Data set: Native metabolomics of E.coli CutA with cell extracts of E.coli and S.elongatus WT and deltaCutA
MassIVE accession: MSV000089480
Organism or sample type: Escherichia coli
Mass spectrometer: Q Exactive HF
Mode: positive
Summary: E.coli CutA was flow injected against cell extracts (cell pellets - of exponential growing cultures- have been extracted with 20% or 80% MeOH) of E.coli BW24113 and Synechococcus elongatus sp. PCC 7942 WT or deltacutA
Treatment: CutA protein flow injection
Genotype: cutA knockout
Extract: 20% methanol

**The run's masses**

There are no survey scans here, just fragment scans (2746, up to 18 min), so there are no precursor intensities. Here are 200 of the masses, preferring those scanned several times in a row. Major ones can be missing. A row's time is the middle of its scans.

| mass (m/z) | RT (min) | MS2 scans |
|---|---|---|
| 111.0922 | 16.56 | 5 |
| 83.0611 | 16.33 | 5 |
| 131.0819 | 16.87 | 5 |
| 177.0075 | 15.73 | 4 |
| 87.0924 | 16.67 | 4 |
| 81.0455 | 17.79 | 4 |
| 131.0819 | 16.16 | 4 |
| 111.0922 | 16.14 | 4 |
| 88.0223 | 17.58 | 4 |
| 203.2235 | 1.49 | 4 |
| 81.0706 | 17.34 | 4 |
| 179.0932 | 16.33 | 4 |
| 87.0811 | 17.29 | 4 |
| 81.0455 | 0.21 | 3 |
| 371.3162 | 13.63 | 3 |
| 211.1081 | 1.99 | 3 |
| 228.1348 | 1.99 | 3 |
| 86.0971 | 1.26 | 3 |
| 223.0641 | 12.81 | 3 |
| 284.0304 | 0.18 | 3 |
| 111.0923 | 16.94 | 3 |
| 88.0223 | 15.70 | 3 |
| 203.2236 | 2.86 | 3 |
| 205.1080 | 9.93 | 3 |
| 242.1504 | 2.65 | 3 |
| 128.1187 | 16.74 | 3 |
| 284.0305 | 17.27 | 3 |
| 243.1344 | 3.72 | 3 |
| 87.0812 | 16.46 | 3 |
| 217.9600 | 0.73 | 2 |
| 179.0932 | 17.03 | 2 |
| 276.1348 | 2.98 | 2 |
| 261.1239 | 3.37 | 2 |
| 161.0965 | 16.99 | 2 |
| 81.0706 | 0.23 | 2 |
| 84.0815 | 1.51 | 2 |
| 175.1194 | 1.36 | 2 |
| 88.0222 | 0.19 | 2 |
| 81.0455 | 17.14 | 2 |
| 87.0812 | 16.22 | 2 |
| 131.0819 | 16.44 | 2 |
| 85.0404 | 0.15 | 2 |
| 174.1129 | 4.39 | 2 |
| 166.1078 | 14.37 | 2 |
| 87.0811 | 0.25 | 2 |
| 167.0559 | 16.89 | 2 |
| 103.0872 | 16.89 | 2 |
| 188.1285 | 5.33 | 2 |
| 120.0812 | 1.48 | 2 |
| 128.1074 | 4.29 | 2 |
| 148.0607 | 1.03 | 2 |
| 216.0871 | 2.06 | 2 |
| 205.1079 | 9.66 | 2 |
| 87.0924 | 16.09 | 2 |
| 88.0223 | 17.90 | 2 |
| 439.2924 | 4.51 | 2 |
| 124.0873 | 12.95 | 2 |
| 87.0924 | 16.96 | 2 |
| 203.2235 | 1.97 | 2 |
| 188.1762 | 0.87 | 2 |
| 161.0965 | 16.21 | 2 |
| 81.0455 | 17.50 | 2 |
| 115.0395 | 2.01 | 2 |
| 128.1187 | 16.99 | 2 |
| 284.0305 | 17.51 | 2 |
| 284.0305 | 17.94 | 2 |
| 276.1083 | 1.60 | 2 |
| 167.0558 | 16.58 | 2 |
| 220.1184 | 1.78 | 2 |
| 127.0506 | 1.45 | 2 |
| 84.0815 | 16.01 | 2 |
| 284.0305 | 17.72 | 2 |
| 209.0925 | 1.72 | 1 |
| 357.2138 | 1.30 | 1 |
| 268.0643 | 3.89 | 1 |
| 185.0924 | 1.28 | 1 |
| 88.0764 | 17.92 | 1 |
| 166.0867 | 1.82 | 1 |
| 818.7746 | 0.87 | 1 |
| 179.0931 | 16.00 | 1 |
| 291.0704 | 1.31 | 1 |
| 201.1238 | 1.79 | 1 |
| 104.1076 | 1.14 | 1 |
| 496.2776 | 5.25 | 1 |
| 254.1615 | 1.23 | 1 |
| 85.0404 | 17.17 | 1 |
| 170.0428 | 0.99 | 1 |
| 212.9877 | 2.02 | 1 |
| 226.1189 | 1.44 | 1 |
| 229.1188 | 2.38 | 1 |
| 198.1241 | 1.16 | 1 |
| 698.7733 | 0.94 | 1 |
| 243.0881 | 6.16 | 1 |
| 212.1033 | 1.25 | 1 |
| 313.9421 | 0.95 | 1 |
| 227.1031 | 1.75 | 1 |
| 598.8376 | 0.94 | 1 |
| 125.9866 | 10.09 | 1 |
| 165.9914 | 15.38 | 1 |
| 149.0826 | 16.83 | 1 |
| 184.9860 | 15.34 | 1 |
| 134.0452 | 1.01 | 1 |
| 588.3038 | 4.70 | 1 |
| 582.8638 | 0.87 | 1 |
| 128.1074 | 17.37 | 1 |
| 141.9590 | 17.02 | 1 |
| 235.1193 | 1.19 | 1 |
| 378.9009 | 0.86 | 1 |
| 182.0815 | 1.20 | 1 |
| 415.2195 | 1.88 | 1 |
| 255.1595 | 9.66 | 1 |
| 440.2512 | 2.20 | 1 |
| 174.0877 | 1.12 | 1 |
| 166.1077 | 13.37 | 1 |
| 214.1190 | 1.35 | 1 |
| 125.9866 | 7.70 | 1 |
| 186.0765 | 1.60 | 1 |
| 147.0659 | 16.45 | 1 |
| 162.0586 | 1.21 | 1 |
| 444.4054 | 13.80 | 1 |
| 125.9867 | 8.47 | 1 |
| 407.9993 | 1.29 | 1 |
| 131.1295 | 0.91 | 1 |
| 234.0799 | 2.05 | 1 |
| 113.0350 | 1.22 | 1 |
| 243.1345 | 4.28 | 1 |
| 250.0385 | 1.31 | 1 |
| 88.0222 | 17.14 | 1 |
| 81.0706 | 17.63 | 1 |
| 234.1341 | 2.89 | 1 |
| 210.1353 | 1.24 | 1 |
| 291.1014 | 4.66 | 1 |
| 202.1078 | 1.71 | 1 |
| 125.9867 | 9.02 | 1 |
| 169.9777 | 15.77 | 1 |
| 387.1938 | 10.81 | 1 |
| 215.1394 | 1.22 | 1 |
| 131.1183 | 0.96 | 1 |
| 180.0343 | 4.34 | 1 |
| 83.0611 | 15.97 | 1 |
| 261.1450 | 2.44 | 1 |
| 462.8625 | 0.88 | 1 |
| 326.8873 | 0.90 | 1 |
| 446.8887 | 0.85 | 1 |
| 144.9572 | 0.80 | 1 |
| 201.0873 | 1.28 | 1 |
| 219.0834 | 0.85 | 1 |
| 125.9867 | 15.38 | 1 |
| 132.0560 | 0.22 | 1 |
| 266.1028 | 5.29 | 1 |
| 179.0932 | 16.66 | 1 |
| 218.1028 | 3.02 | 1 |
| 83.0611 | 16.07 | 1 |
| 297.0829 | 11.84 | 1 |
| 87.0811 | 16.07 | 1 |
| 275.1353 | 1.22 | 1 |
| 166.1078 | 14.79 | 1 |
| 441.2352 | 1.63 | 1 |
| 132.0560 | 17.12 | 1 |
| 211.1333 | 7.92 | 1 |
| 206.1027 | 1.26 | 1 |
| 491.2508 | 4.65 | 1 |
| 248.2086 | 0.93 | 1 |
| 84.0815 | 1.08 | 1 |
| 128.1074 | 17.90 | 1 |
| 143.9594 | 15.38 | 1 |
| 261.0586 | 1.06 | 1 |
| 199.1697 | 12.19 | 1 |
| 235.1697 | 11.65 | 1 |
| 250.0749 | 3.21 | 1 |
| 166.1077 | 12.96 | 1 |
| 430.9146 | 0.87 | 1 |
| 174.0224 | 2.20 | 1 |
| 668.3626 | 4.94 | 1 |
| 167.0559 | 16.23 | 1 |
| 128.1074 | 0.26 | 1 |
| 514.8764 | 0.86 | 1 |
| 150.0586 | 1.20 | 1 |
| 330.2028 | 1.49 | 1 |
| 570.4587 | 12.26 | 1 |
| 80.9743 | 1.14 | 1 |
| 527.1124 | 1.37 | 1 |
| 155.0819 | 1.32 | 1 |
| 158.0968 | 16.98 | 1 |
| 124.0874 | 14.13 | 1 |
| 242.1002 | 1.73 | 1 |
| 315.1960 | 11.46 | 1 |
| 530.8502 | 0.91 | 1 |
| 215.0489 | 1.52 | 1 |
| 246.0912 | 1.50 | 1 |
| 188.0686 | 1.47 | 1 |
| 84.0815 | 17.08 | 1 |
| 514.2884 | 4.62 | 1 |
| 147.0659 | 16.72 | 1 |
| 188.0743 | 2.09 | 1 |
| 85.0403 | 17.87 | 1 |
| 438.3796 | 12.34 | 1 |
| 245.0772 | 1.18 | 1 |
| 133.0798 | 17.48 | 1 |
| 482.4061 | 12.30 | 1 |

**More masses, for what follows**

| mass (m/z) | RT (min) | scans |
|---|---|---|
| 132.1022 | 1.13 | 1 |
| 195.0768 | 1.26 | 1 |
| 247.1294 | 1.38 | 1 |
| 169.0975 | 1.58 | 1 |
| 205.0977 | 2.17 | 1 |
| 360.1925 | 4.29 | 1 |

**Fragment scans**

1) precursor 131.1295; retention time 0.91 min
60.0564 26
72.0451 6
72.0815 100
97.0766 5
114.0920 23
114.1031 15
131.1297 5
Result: Agmatine, N=C(N)NCCCCN; C5H14N4, [M+H]+. No standard was run.
Peak assignments: 72.0815 C4H10N+; 114.1031 C5H12N3+; 131.1297 precursor
Possible structures for C5H14N4 [M+H]+ (probability): Agmatine, N=C(N)NCCCCN: 93%; other: 7%

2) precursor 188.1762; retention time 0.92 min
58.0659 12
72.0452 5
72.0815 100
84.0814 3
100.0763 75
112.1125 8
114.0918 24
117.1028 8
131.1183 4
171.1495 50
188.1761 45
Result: Neutral formula C9H21N3O ([M+H]+); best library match N1-Acetylspermidine, SMILES CC(=O)NCCCNCCCCN. Belongs to Organic acids and derivatives / Carboximidic acids and derivatives.
Peak assignments: 58.0659 C3H8N+; 72.0452 C3H6NO+; 72.0815 C4H10N+; 84.0814 C5H10N+; 100.0763 C5H10NO+; 112.1125 C7H14N+; 114.0918 C6H12NO+; 117.1028 C5H13N2O+; 131.1183 C6H15N2O+; 171.1495 C9H19N2O+; 188.1761 precursor

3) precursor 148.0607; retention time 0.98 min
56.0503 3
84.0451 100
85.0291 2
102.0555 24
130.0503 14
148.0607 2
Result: Putatively glutamic acid (C5H9NO4, [M+H]+): NC(CCC(=O)O)C(=O)O.
Peak assignments: 56.0503 C3H6N+; 84.0451 C4H6NO+; 85.0291 C4H5O2+; 102.0555 C4H8NO2+; 130.0503 C5H8NO3+; 148.0607 precursor

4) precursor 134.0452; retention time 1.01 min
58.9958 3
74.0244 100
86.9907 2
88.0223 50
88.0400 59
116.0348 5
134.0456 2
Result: Aspartic acid, NC(CC(=O)O)C(=O)O; C4H7NO4, [M+H]+. No standard was run. Class: Carboxylic acids and derivatives.
Peak assignments: 74.0244 C2H4NO2+; 88.0400 C3H6NO2+; 116.0348 C4H6NO3+; 134.0456 precursor
Possible structures for C4H7NO4 [M+H]+ (probability): Aspartic acid, NC(CC(=O)O)C(=O)O: 94%; other: 6%

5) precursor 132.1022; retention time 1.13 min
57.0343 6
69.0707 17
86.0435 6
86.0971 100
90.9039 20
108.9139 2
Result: [M+H]+ of C6H13NO2; probably Leucine, CC(C)CC(N)C(=O)O or a near isomer. Class: Carboxylic acids and derivatives.
Peak assignments: 57.0343 C3H5O+; 69.0707 C5H9+; 86.0971 C5H12N+

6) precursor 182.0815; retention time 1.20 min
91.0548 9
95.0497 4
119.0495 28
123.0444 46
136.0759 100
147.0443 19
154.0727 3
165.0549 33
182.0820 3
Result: Level 2: Tyrosine | C9H11NO3 | [M+H]+ | NC(Cc1ccc(O)cc1)C(=O)O. Belongs to Organic acids and derivatives > Carboxylic acids and derivatives.
Peak assignments: 91.0548 C7H7+; 95.0497 C6H7O+; 119.0495 C8H7O+; 123.0444 C7H7O2+; 136.0759 C8H10NO+; 147.0443 C9H7O2+; 165.0549 C9H9O3+; 182.0820 precursor

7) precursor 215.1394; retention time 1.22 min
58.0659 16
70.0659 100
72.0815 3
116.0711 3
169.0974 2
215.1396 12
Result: [M+H]+ of C10H18N2O3; probably H-Pro-Val-OH, CC(C)C(NC(=O)C1CCCN1)C(=O)O or a near isomer.
Peak assignments: 58.0659 C3H8N+; 70.0659 C4H8N+; 215.1396 precursor

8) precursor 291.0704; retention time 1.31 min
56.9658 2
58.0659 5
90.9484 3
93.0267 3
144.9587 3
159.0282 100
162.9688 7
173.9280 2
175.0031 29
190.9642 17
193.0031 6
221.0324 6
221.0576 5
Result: [M+Na]+ of C10H12N4O5, probably Inosine, O=c1nc[nH]c2c1ncn2C1OC(CO)C(O)C1O. This ion alone may not settle the call.
Peak assignments: 58.0659 C3H8N+; 159.0282 C5H4N4NaO+

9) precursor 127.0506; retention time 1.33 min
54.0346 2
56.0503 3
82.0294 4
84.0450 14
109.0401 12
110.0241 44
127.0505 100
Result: [M+H]+ of Thymine (C5H6N2O2); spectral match. Cc1c[nH]c(=O)[nH]c1=O.
Peak assignments: 54.0346 C3H4N+; 56.0503 C3H6N+; 82.0294 C4H4NO+; 84.0450 C4H6NO+; 109.0401 C5H5N2O+; 110.0241 C5H4NO2+; 127.0505 precursor

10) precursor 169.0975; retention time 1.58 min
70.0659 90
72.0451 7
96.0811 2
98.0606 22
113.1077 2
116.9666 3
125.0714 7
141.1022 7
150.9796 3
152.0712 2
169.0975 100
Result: [M+H]+ of C8H12N2O2, probably Cyclo(-Ala-Pro), CC1N=C(O)C2CCCN2C1=O. Class: Carboxylic acids and derivatives.
Peak assignments: 70.0659 C4H8N+ pyrrolinium (proline/pyrrolidine immonium); 72.0451 C3H6NO+; 98.0606 C5H8NO+; 125.0714 C6H9N2O+; 141.1022 C7H13N2O+; 169.0975 precursor
Possible structures for C8H12N2O2 [M+H]+ (probability): Cyclo(-Ala-Pro), CC1N=C(O)C2CCCN2C1=O: 70%; other: 30%

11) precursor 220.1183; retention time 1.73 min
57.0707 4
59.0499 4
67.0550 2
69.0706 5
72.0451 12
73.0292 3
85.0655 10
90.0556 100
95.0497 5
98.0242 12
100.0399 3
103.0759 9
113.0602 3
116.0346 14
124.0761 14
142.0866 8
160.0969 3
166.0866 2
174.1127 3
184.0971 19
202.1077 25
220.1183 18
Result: [M+H]+ of pantothenic acid (C9H17NO5); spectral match. CC(C)(CO)C(O)C(=O)NCCC(=O)O.
Peak assignments: 57.0707 C4H9+; 59.0499 C3H7O+; 67.0550 C5H7+; 69.0706 C5H9+; 72.0451 C3H6NO+; 73.0292 C3H5O2+; 85.0655 C5H9O+; 90.0556 C3H8NO2+; 95.0497 C6H7O+; 98.0242 C4H4NO2+; 100.0399 C4H6NO2+; 103.0759 C5H11O2+; 113.0602 C6H9O2+; 116.0346 C4H6NO3+; 124.0761 C7H10NO+; 142.0866 C7H12NO2+; 160.0969 C7H14NO3+; 166.0866 C9H12NO2+; 174.1127 C8H16NO3+; 184.0971 C9H14NO3+; 202.1077 C9H16NO4+; 220.1183 precursor

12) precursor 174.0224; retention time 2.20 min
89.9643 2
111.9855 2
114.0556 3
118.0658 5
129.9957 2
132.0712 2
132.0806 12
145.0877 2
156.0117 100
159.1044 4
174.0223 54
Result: Tentatively 2-(1-hydroxyethyl)-1,3-thiazole-4-carboxylic acid, CC(O)c1nc(C(=O)O)cs1 (C6H7NO3S, [M+H]+). Class: Azoles.
Peak assignments: 156.0117 C6H6NO2S+; 174.0223 precursor
Possible structures for C6H7NO3S [M+H]+ (probability): 2-(1-hydroxyethyl)-1,3-thiazole-4-carboxylic acid, CC(O)c1nc(C(=O)O)cs1: 70%; other: 30%

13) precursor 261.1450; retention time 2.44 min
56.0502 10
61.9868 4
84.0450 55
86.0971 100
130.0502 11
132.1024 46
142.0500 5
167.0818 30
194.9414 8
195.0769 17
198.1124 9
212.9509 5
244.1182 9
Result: Formula C11H20N2O5, ion [M+H]+. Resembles gamma-Glutamylleucine (CC(C)CC(NC(=O)CCC(N)C(=O)O)C(=O)O) but not peak for peak; possibly an isomer.
Peak assignments: 56.0502 C3H6N+; 84.0450 C4H6NO+; 86.0971 C5H12N+; 130.0502 C5H8NO3+; 132.1024 C6H14NO2+; 142.0500 C6H8NO3+; 198.1124 C10H16NO3+; 244.1182 C11H18NO5+

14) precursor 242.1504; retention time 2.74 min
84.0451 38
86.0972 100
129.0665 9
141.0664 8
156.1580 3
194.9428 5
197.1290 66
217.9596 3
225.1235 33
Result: Tentatively CC(C)CC1NC(=O)C(CCC(N)=O)NC1=O or a related isomer (C11H19N3O3, [M+H]+).
Peak assignments: 84.0451 C4H6NO+; 86.0972 C5H12N+; 129.0665 C5H9N2O2+; 141.0664 C6H9N2O2+; 197.1290 C10H17N2O2+; 225.1235 C11H17N2O3+

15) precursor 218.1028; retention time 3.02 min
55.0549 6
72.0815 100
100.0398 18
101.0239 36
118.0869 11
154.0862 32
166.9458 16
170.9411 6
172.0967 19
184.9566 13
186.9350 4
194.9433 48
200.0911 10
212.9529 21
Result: Tentatively 2-(3-carboxypropanoylamino)-3-methylbutanoic acid, CC(C)C(NC(=O)CCC(=O)O)C(=O)O (C9H15NO5, [M+H]+). Class: Carboxylic acids and derivatives.
Peak assignments: 55.0549 C4H7+; 72.0815 C4H10N+; 100.0398 C4H6NO2+; 101.0239 C4H5O3+; 118.0869 C5H12NO2+; 154.0862 C8H12NO2+; 172.0967 C8H14NO3+
Possible structures for C9H15NO5 [M+H]+ (probability): 2-(3-carboxypropanoylamino)-3-methylbutanoic acid, CC(C)C(NC(=O)CCC(=O)O)C(=O)O: 70%; other: 30%

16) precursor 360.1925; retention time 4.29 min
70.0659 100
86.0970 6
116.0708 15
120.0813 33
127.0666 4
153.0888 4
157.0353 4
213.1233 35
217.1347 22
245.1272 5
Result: Tentatively Phe-Pro-Pro, NC(Cc1ccccc1)C(=O)N1CCCC1C(=O)N1CCCC1C(=O)O or a related isomer (C19H25N3O4, [M+H]+).
Peak assignments: 70.0659 C4H8N+; 86.0970 C5H12N+; 116.0708 C5H10NO2+; 120.0813 C8H10N+; 213.1233 C10H17N2O3+; 217.1347 C13H17N2O+

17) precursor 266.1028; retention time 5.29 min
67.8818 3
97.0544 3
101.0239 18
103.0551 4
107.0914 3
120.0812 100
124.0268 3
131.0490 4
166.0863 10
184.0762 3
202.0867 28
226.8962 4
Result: [M+H]+ of C13H15NO5, probably N-succinyl-phenylalanine, O=C(O)CCC(=O)NC(Cc1ccccc1)C(=O)O. Class: Carboxylic acids and derivatives.
Peak assignments: 101.0239 C4H5O3+; 103.0551 C8H7+; 120.0812 C8H10N+ phenylalanine immonium; 131.0490 C9H7O+; 166.0863 C9H12NO2+; 202.0867 C12H12NO2+
Possible structures for C13H15NO5 [M+H]+ (probability): N-succinyl-phenylalanine, O=C(O)CCC(=O)NC(Cc1ccccc1)C(=O)O: 73%; other: 27%

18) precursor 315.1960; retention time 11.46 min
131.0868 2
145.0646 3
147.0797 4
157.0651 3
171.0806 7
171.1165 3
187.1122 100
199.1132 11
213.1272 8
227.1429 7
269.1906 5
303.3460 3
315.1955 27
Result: Level 2: 1,4a-dimethyl-9-oxo-7-propan-2-yl-3,4,10,10a-tetrahydro-2H-phenanthrene-1-carboxylic acid | C20H26O3 | [M+H]+ | CC(C)c1ccc2c(c1)C(=O)CC1C(C)(C(=O)O)CCCC21C.
Peak assignments: 131.0868 C10H11+; 145.0646 C10H9O+; 171.0806 C12H11O+; 187.1122 C13H15O+; 199.1132 C14H15O+; 227.1429 C16H19O+; 269.1906 C19H25O+; 315.1955 precursor

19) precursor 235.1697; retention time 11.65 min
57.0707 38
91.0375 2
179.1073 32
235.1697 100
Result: [M+H]+ of C15H22O2; probably 3,5-Ditert-butyl-4-hydroxybenzaldehyde, CC(C)(C)c1cc(C=O)cc(C(C)(C)C)c1O or a near isomer.
Peak assignments: 57.0707 C4H9+; 179.1073 C11H15O2+; 235.1697 precursor
Possible structures for C15H22O2 [M+H]+ (probability): 3,5-Ditert-butyl-4-hydroxybenzaldehyde, CC(C)(C)c1cc(C=O)cc(C(C)(C)C)c1O: 44%; 3,5-Di-tert-butylsalicylaldehyde, CC(C)(C)c1cc(C=O)c(O)c(C(C)(C)C)c1: 9%; other: 47%

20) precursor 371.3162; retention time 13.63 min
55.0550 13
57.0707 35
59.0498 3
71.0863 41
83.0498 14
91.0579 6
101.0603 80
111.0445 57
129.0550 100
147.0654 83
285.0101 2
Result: Level 2: Di(2-ethylhexyl) adipate | C22H42O4 | [M+H]+ | O=C(CCCCC(=O)OCC(CC)CCCC)OCC(CC)CCCC. Class: Lipids and lipid-like molecules > Fatty Acyls.
Peak assignments: 55.0550 C4H7+; 57.0707 C4H9+; 71.0863 C5H11+; 83.0498 C5H7O+; 101.0603 C5H9O2+; 111.0445 C6H7O2+; 129.0550 C6H9O3+; 147.0654 C6H11O4+

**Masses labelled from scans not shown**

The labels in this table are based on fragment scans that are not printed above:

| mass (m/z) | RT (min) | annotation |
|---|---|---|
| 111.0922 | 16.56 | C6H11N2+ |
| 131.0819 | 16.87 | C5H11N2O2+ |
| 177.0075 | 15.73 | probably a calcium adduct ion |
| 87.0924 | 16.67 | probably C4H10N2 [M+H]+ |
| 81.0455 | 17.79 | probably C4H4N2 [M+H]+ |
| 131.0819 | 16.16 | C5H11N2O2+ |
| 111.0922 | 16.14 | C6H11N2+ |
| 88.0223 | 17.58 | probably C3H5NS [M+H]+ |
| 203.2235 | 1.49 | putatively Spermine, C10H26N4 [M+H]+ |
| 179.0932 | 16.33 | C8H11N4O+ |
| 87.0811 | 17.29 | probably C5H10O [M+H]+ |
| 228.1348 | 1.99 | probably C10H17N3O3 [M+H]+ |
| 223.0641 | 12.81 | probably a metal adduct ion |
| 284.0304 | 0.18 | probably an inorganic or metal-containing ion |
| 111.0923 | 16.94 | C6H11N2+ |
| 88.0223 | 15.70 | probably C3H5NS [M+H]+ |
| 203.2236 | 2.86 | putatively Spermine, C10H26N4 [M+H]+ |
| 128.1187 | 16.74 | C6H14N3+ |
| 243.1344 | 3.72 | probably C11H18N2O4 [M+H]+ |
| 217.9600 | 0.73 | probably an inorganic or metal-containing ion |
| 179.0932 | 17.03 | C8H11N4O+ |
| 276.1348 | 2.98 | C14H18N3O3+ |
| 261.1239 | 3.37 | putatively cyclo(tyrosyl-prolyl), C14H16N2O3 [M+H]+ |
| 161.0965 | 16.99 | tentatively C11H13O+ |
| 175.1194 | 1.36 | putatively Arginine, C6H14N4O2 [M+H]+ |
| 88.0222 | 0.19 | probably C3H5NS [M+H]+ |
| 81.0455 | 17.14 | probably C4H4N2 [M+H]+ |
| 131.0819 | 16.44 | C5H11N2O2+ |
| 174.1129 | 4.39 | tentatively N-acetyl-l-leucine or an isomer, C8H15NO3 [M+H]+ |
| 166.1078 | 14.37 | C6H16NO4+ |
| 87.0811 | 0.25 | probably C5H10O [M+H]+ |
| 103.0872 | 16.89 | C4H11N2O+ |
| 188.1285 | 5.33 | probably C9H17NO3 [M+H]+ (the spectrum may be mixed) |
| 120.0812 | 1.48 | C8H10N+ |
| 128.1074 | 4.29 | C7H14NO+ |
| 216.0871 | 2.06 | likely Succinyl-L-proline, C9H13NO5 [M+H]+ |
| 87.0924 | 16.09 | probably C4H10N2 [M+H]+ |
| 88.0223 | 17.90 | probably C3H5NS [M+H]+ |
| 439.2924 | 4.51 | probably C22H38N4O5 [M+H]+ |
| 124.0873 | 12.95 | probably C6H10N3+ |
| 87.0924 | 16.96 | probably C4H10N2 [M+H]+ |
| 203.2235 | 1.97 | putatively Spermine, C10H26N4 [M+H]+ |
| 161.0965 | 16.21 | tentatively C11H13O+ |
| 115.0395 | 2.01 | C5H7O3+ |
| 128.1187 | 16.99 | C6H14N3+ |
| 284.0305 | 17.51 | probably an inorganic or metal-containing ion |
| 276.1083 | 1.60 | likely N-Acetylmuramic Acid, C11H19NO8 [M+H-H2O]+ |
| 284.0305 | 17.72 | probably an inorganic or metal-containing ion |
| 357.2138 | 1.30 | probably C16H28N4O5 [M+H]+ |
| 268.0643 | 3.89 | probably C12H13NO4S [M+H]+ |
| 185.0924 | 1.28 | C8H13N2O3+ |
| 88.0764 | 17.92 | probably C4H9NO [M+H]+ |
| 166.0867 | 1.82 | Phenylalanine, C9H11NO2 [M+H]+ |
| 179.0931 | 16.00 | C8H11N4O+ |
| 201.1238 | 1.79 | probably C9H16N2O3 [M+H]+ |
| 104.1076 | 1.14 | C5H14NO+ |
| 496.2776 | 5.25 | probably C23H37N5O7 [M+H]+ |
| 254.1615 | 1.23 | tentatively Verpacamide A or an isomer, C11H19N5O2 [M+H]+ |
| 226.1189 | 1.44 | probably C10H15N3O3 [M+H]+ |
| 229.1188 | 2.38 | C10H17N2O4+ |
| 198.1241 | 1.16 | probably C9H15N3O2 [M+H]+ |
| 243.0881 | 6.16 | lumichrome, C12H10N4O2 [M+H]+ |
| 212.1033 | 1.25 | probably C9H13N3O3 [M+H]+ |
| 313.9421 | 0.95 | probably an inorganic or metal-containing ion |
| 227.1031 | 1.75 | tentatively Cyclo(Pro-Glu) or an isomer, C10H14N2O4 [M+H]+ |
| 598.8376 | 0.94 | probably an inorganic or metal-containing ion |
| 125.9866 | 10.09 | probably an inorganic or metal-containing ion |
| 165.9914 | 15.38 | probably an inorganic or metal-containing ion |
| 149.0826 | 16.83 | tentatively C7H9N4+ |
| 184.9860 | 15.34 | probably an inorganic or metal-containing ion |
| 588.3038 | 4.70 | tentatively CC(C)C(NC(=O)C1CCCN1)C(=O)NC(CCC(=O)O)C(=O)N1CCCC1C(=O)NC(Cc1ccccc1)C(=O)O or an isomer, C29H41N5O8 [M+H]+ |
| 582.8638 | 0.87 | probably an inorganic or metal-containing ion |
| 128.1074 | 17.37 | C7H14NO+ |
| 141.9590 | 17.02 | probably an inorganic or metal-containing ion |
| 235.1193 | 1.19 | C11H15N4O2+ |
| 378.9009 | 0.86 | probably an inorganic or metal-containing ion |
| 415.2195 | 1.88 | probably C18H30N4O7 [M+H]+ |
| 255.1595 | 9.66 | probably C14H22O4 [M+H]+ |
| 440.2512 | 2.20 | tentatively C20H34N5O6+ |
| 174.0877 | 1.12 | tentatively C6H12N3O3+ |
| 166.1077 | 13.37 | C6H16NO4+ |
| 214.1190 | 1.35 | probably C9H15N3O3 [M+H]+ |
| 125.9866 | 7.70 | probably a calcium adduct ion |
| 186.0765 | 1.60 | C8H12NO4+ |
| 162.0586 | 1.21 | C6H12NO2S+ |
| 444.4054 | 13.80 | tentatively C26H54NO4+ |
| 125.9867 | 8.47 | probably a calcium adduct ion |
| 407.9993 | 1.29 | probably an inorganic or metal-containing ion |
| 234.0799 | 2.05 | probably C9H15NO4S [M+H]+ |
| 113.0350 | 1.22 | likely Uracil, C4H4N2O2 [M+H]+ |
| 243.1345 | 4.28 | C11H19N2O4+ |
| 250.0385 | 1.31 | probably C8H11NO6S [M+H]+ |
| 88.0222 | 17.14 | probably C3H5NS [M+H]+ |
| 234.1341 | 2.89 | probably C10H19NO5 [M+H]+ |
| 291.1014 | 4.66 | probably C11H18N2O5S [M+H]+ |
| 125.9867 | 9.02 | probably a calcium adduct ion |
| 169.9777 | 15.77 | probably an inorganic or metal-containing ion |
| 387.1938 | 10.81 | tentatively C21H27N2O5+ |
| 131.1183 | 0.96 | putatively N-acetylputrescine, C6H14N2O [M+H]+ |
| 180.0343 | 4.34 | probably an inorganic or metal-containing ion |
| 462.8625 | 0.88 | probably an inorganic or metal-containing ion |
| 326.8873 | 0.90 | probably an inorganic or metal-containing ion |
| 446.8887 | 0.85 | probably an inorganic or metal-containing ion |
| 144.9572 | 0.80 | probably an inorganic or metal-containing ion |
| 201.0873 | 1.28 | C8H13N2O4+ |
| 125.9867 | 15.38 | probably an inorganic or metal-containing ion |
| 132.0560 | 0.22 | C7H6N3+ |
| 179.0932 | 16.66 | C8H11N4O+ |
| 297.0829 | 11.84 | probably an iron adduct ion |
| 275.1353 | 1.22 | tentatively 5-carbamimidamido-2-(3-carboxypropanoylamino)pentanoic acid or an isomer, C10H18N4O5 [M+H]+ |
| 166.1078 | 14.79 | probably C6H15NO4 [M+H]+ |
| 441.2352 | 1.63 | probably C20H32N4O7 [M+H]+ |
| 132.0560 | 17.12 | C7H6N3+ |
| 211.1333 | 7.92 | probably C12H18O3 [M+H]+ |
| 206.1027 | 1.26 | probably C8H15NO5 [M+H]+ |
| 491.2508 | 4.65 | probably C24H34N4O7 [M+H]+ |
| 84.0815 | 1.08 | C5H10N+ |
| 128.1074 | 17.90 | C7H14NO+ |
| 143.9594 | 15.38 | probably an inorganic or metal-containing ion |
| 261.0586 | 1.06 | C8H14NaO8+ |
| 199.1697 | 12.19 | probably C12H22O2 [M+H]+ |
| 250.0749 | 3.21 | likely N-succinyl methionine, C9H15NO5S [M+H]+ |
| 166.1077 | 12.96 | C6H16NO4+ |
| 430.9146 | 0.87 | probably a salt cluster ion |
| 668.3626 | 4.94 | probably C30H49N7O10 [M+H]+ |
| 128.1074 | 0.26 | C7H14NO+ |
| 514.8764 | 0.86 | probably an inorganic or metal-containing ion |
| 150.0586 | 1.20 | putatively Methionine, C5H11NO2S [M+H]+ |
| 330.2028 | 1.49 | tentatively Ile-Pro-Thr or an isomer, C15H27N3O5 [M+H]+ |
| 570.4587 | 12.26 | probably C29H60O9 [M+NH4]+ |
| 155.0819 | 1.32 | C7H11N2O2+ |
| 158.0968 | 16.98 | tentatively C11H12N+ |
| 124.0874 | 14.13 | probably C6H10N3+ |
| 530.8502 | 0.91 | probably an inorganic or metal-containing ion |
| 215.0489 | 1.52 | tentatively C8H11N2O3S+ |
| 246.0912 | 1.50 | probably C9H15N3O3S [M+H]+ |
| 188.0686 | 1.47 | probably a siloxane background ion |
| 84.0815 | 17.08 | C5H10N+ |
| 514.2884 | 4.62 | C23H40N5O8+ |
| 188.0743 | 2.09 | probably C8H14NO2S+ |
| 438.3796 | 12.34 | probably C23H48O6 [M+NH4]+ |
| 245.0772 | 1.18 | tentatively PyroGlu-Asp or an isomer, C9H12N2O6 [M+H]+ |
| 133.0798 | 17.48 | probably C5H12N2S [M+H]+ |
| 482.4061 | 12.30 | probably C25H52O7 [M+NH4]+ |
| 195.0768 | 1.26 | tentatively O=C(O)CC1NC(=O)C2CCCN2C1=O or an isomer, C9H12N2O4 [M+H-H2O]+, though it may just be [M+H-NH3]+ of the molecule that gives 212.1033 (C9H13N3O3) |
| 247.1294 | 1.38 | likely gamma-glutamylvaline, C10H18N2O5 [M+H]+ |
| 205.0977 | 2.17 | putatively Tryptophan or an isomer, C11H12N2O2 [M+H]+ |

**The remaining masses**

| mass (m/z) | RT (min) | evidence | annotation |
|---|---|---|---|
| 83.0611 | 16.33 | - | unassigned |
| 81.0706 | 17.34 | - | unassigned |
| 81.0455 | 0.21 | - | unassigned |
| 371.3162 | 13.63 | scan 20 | putatively Di(2-ethylhexyl) adipate, C22H42O4 [M+H]+, usually a lab contaminant |
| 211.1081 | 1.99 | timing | probably [M+H-NH3]+ of the molecule that gives 228.1348 (C10H17N3O3) |
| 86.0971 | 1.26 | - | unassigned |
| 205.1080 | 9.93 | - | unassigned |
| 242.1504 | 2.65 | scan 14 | tentatively CC(C)CC1NC(=O)C(CCC(N)=O)NC1=O or an isomer, C11H19N3O3 [M+H]+ |
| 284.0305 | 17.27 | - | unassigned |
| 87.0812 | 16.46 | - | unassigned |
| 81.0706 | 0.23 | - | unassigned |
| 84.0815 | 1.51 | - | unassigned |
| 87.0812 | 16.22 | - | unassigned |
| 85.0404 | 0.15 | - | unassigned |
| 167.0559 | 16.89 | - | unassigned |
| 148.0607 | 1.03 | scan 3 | putatively glutamic acid, C5H9NO4 [M+H]+ |
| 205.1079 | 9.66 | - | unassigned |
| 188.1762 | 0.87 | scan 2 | putatively N1-Acetylspermidine, C9H21N3O [M+H]+ |
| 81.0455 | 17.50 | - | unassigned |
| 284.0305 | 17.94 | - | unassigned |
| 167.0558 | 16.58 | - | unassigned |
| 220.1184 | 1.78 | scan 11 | putatively pantothenic acid, C9H17NO5 [M+H]+ |
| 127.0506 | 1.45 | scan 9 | putatively Thymine, C5H6N2O2 [M+H]+ |
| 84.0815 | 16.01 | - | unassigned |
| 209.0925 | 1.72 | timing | probably [M+H-H2O]+ of the molecule that gives 227.1031 (tentatively Cyclo(Pro-Glu) or an isomer) |
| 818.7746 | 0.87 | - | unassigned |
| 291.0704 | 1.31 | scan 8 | likely Inosine, C10H12N4O5 [M+Na]+ |
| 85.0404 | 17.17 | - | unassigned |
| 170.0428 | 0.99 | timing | probably [M+Na]+ of the molecule that gives 148.0607 (putatively glutamic acid) |
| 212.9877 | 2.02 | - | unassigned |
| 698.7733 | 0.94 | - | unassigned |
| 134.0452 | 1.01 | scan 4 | Aspartic acid, C4H7NO4 [M+H]+ |
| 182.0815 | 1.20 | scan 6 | putatively Tyrosine, C9H11NO3 [M+H]+ |
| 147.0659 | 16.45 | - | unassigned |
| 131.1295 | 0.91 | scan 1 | Agmatine, C5H14N4 [M+H]+ |
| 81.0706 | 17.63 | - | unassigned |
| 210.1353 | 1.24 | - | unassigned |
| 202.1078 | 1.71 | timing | probably [M+H-H2O]+ of the molecule that gives 220.1184 (putatively pantothenic acid) |
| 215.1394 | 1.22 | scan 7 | likely H-Pro-Val-OH or an isomer, C10H18N2O3 [M+H]+ |
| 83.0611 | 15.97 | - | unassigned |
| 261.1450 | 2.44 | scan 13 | tentatively gamma-Glutamylleucine or an isomer, C11H20N2O5 [M+H]+ |
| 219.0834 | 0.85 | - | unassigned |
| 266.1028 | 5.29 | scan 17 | likely N-succinyl-phenylalanine, C13H15NO5 [M+H]+ |
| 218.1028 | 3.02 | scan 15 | tentatively 2-(3-carboxypropanoylamino)-3-methylbutanoic acid, C9H15NO5 [M+H]+ |
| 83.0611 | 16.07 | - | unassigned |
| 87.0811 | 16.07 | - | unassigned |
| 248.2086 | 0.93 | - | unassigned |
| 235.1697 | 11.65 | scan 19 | likely 3,5-Ditert-butyl-4-hydroxybenzaldehyde or an isomer, C15H22O2 [M+H]+, usually a lab contaminant |
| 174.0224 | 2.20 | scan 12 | tentatively 2-(1-hydroxyethyl)-1,3-thiazole-4-carboxylic acid, C6H7NO3S [M+H]+ |
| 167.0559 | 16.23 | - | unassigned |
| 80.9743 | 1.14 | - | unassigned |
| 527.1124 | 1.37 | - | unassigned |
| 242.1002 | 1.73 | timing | probably [M+Na]+ of the molecule that gives 220.1184 (putatively pantothenic acid) |
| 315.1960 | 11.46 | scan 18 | putatively 1,4a-dimethyl-9-oxo-7-propan-2-yl-3,4,10,10a-tetrahydro-2H-phenanthrene-1-carboxylic acid, C20H26O3 [M+H]+ |
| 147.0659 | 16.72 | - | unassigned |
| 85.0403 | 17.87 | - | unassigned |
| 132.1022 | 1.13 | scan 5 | likely Leucine or an isomer, C6H13NO2 [M+H]+ |
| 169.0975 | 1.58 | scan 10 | likely Cyclo(-Ala-Pro), C8H12N2O2 [M+H]+ |
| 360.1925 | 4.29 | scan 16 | tentatively Phe-Pro-Pro or an isomer, C19H25N3O4 [M+H]+ |

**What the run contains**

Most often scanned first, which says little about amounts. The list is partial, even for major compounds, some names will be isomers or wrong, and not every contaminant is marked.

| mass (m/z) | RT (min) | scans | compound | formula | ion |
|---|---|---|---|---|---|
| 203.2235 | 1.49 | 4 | putatively Spermine | C10H26N4 | [M+H]+ |
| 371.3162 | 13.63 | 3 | putatively Di(2-ethylhexyl) adipate, usually a lab contaminant | C22H42O4 | [M+H]+ |
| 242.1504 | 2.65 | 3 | tentatively CC(C)CC1NC(=O)C(CCC(N)=O)NC1=O or an isomer | C11H19N3O3 | [M+H]+ |
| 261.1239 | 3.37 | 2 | putatively cyclo(tyrosyl-prolyl) | C14H16N2O3 | [M+H]+ |
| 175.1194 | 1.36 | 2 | putatively Arginine | C6H14N4O2 | [M+H]+ |
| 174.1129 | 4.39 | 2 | tentatively N-acetyl-l-leucine or an isomer | C8H15NO3 | [M+H]+ |
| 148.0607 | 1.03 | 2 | putatively glutamic acid | C5H9NO4 | [M+H]+ |
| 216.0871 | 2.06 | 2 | likely Succinyl-L-proline | C9H13NO5 | [M+H]+ |
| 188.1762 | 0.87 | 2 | putatively N1-Acetylspermidine | C9H21N3O | [M+H]+ |
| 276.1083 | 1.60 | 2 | likely N-Acetylmuramic Acid | C11H19NO8 | [M+H-H2O]+ |
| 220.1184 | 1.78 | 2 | putatively pantothenic acid | C9H17NO5 | [M+H]+ |
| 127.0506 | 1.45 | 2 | putatively Thymine | C5H6N2O2 | [M+H]+ |
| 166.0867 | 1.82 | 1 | Phenylalanine | C9H11NO2 | [M+H]+ |
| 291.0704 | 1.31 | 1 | likely Inosine | C10H12N4O5 | [M+Na]+ |
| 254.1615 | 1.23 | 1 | tentatively Verpacamide A or an isomer | C11H19N5O2 | [M+H]+ |
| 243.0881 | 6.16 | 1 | lumichrome | C12H10N4O2 | [M+H]+ |
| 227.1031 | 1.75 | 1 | tentatively Cyclo(Pro-Glu) or an isomer | C10H14N2O4 | [M+H]+ |
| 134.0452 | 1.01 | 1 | Aspartic acid | C4H7NO4 | [M+H]+ |
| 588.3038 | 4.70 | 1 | tentatively CC(C)C(NC(=O)C1CCCN1)C(=O)NC(CCC(=O)O)C(=O)N1CCCC1C(=O)NC(Cc1ccccc1)C(=O)O or an isomer | C29H41N5O8 | [M+H]+ |
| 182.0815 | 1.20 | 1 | putatively Tyrosine | C9H11NO3 | [M+H]+ |
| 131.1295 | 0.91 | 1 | Agmatine | C5H14N4 | [M+H]+ |
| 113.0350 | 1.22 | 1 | likely Uracil | C4H4N2O2 | [M+H]+ |
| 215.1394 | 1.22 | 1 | likely H-Pro-Val-OH or an isomer | C10H18N2O3 | [M+H]+ |
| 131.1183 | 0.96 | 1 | putatively N-acetylputrescine | C6H14N2O | [M+H]+ |
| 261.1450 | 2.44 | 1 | tentatively gamma-Glutamylleucine or an isomer | C11H20N2O5 | [M+H]+ |
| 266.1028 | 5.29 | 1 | likely N-succinyl-phenylalanine | C13H15NO5 | [M+H]+ |
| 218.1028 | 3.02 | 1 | tentatively 2-(3-carboxypropanoylamino)-3-methylbutanoic acid | C9H15NO5 | [M+H]+ |
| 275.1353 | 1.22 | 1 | tentatively 5-carbamimidamido-2-(3-carboxypropanoylamino)pentanoic acid or an isomer | C10H18N4O5 | [M+H]+ |
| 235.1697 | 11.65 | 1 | likely 3,5-Ditert-butyl-4-hydroxybenzaldehyde or an isomer, usually a lab contaminant | C15H22O2 | [M+H]+ |
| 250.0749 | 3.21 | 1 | likely N-succinyl methionine | C9H15NO5S | [M+H]+ |
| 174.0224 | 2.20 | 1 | tentatively 2-(1-hydroxyethyl)-1,3-thiazole-4-carboxylic acid | C6H7NO3S | [M+H]+ |
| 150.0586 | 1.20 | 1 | putatively Methionine | C5H11NO2S | [M+H]+ |
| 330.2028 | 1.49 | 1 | tentatively Ile-Pro-Thr or an isomer | C15H27N3O5 | [M+H]+ |
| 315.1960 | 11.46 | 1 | putatively 1,4a-dimethyl-9-oxo-7-propan-2-yl-3,4,10,10a-tetrahydro-2H-phenanthrene-1-carboxylic acid | C20H26O3 | [M+H]+ |
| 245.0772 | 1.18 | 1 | tentatively PyroGlu-Asp or an isomer | C9H12N2O6 | [M+H]+ |
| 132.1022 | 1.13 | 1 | likely Leucine or an isomer | C6H13NO2 | [M+H]+ |
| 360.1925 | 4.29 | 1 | tentatively Phe-Pro-Pro or an isomer | C19H25N3O4 | [M+H]+ |
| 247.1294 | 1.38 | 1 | likely gamma-glutamylvaline | C10H18N2O5 | [M+H]+ |
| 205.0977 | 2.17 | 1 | putatively Tryptophan or an isomer | C11H12N2O2 | [M+H]+ |
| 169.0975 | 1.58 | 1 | likely Cyclo(-Ala-Pro) | C8H12N2O2 | [M+H]+ |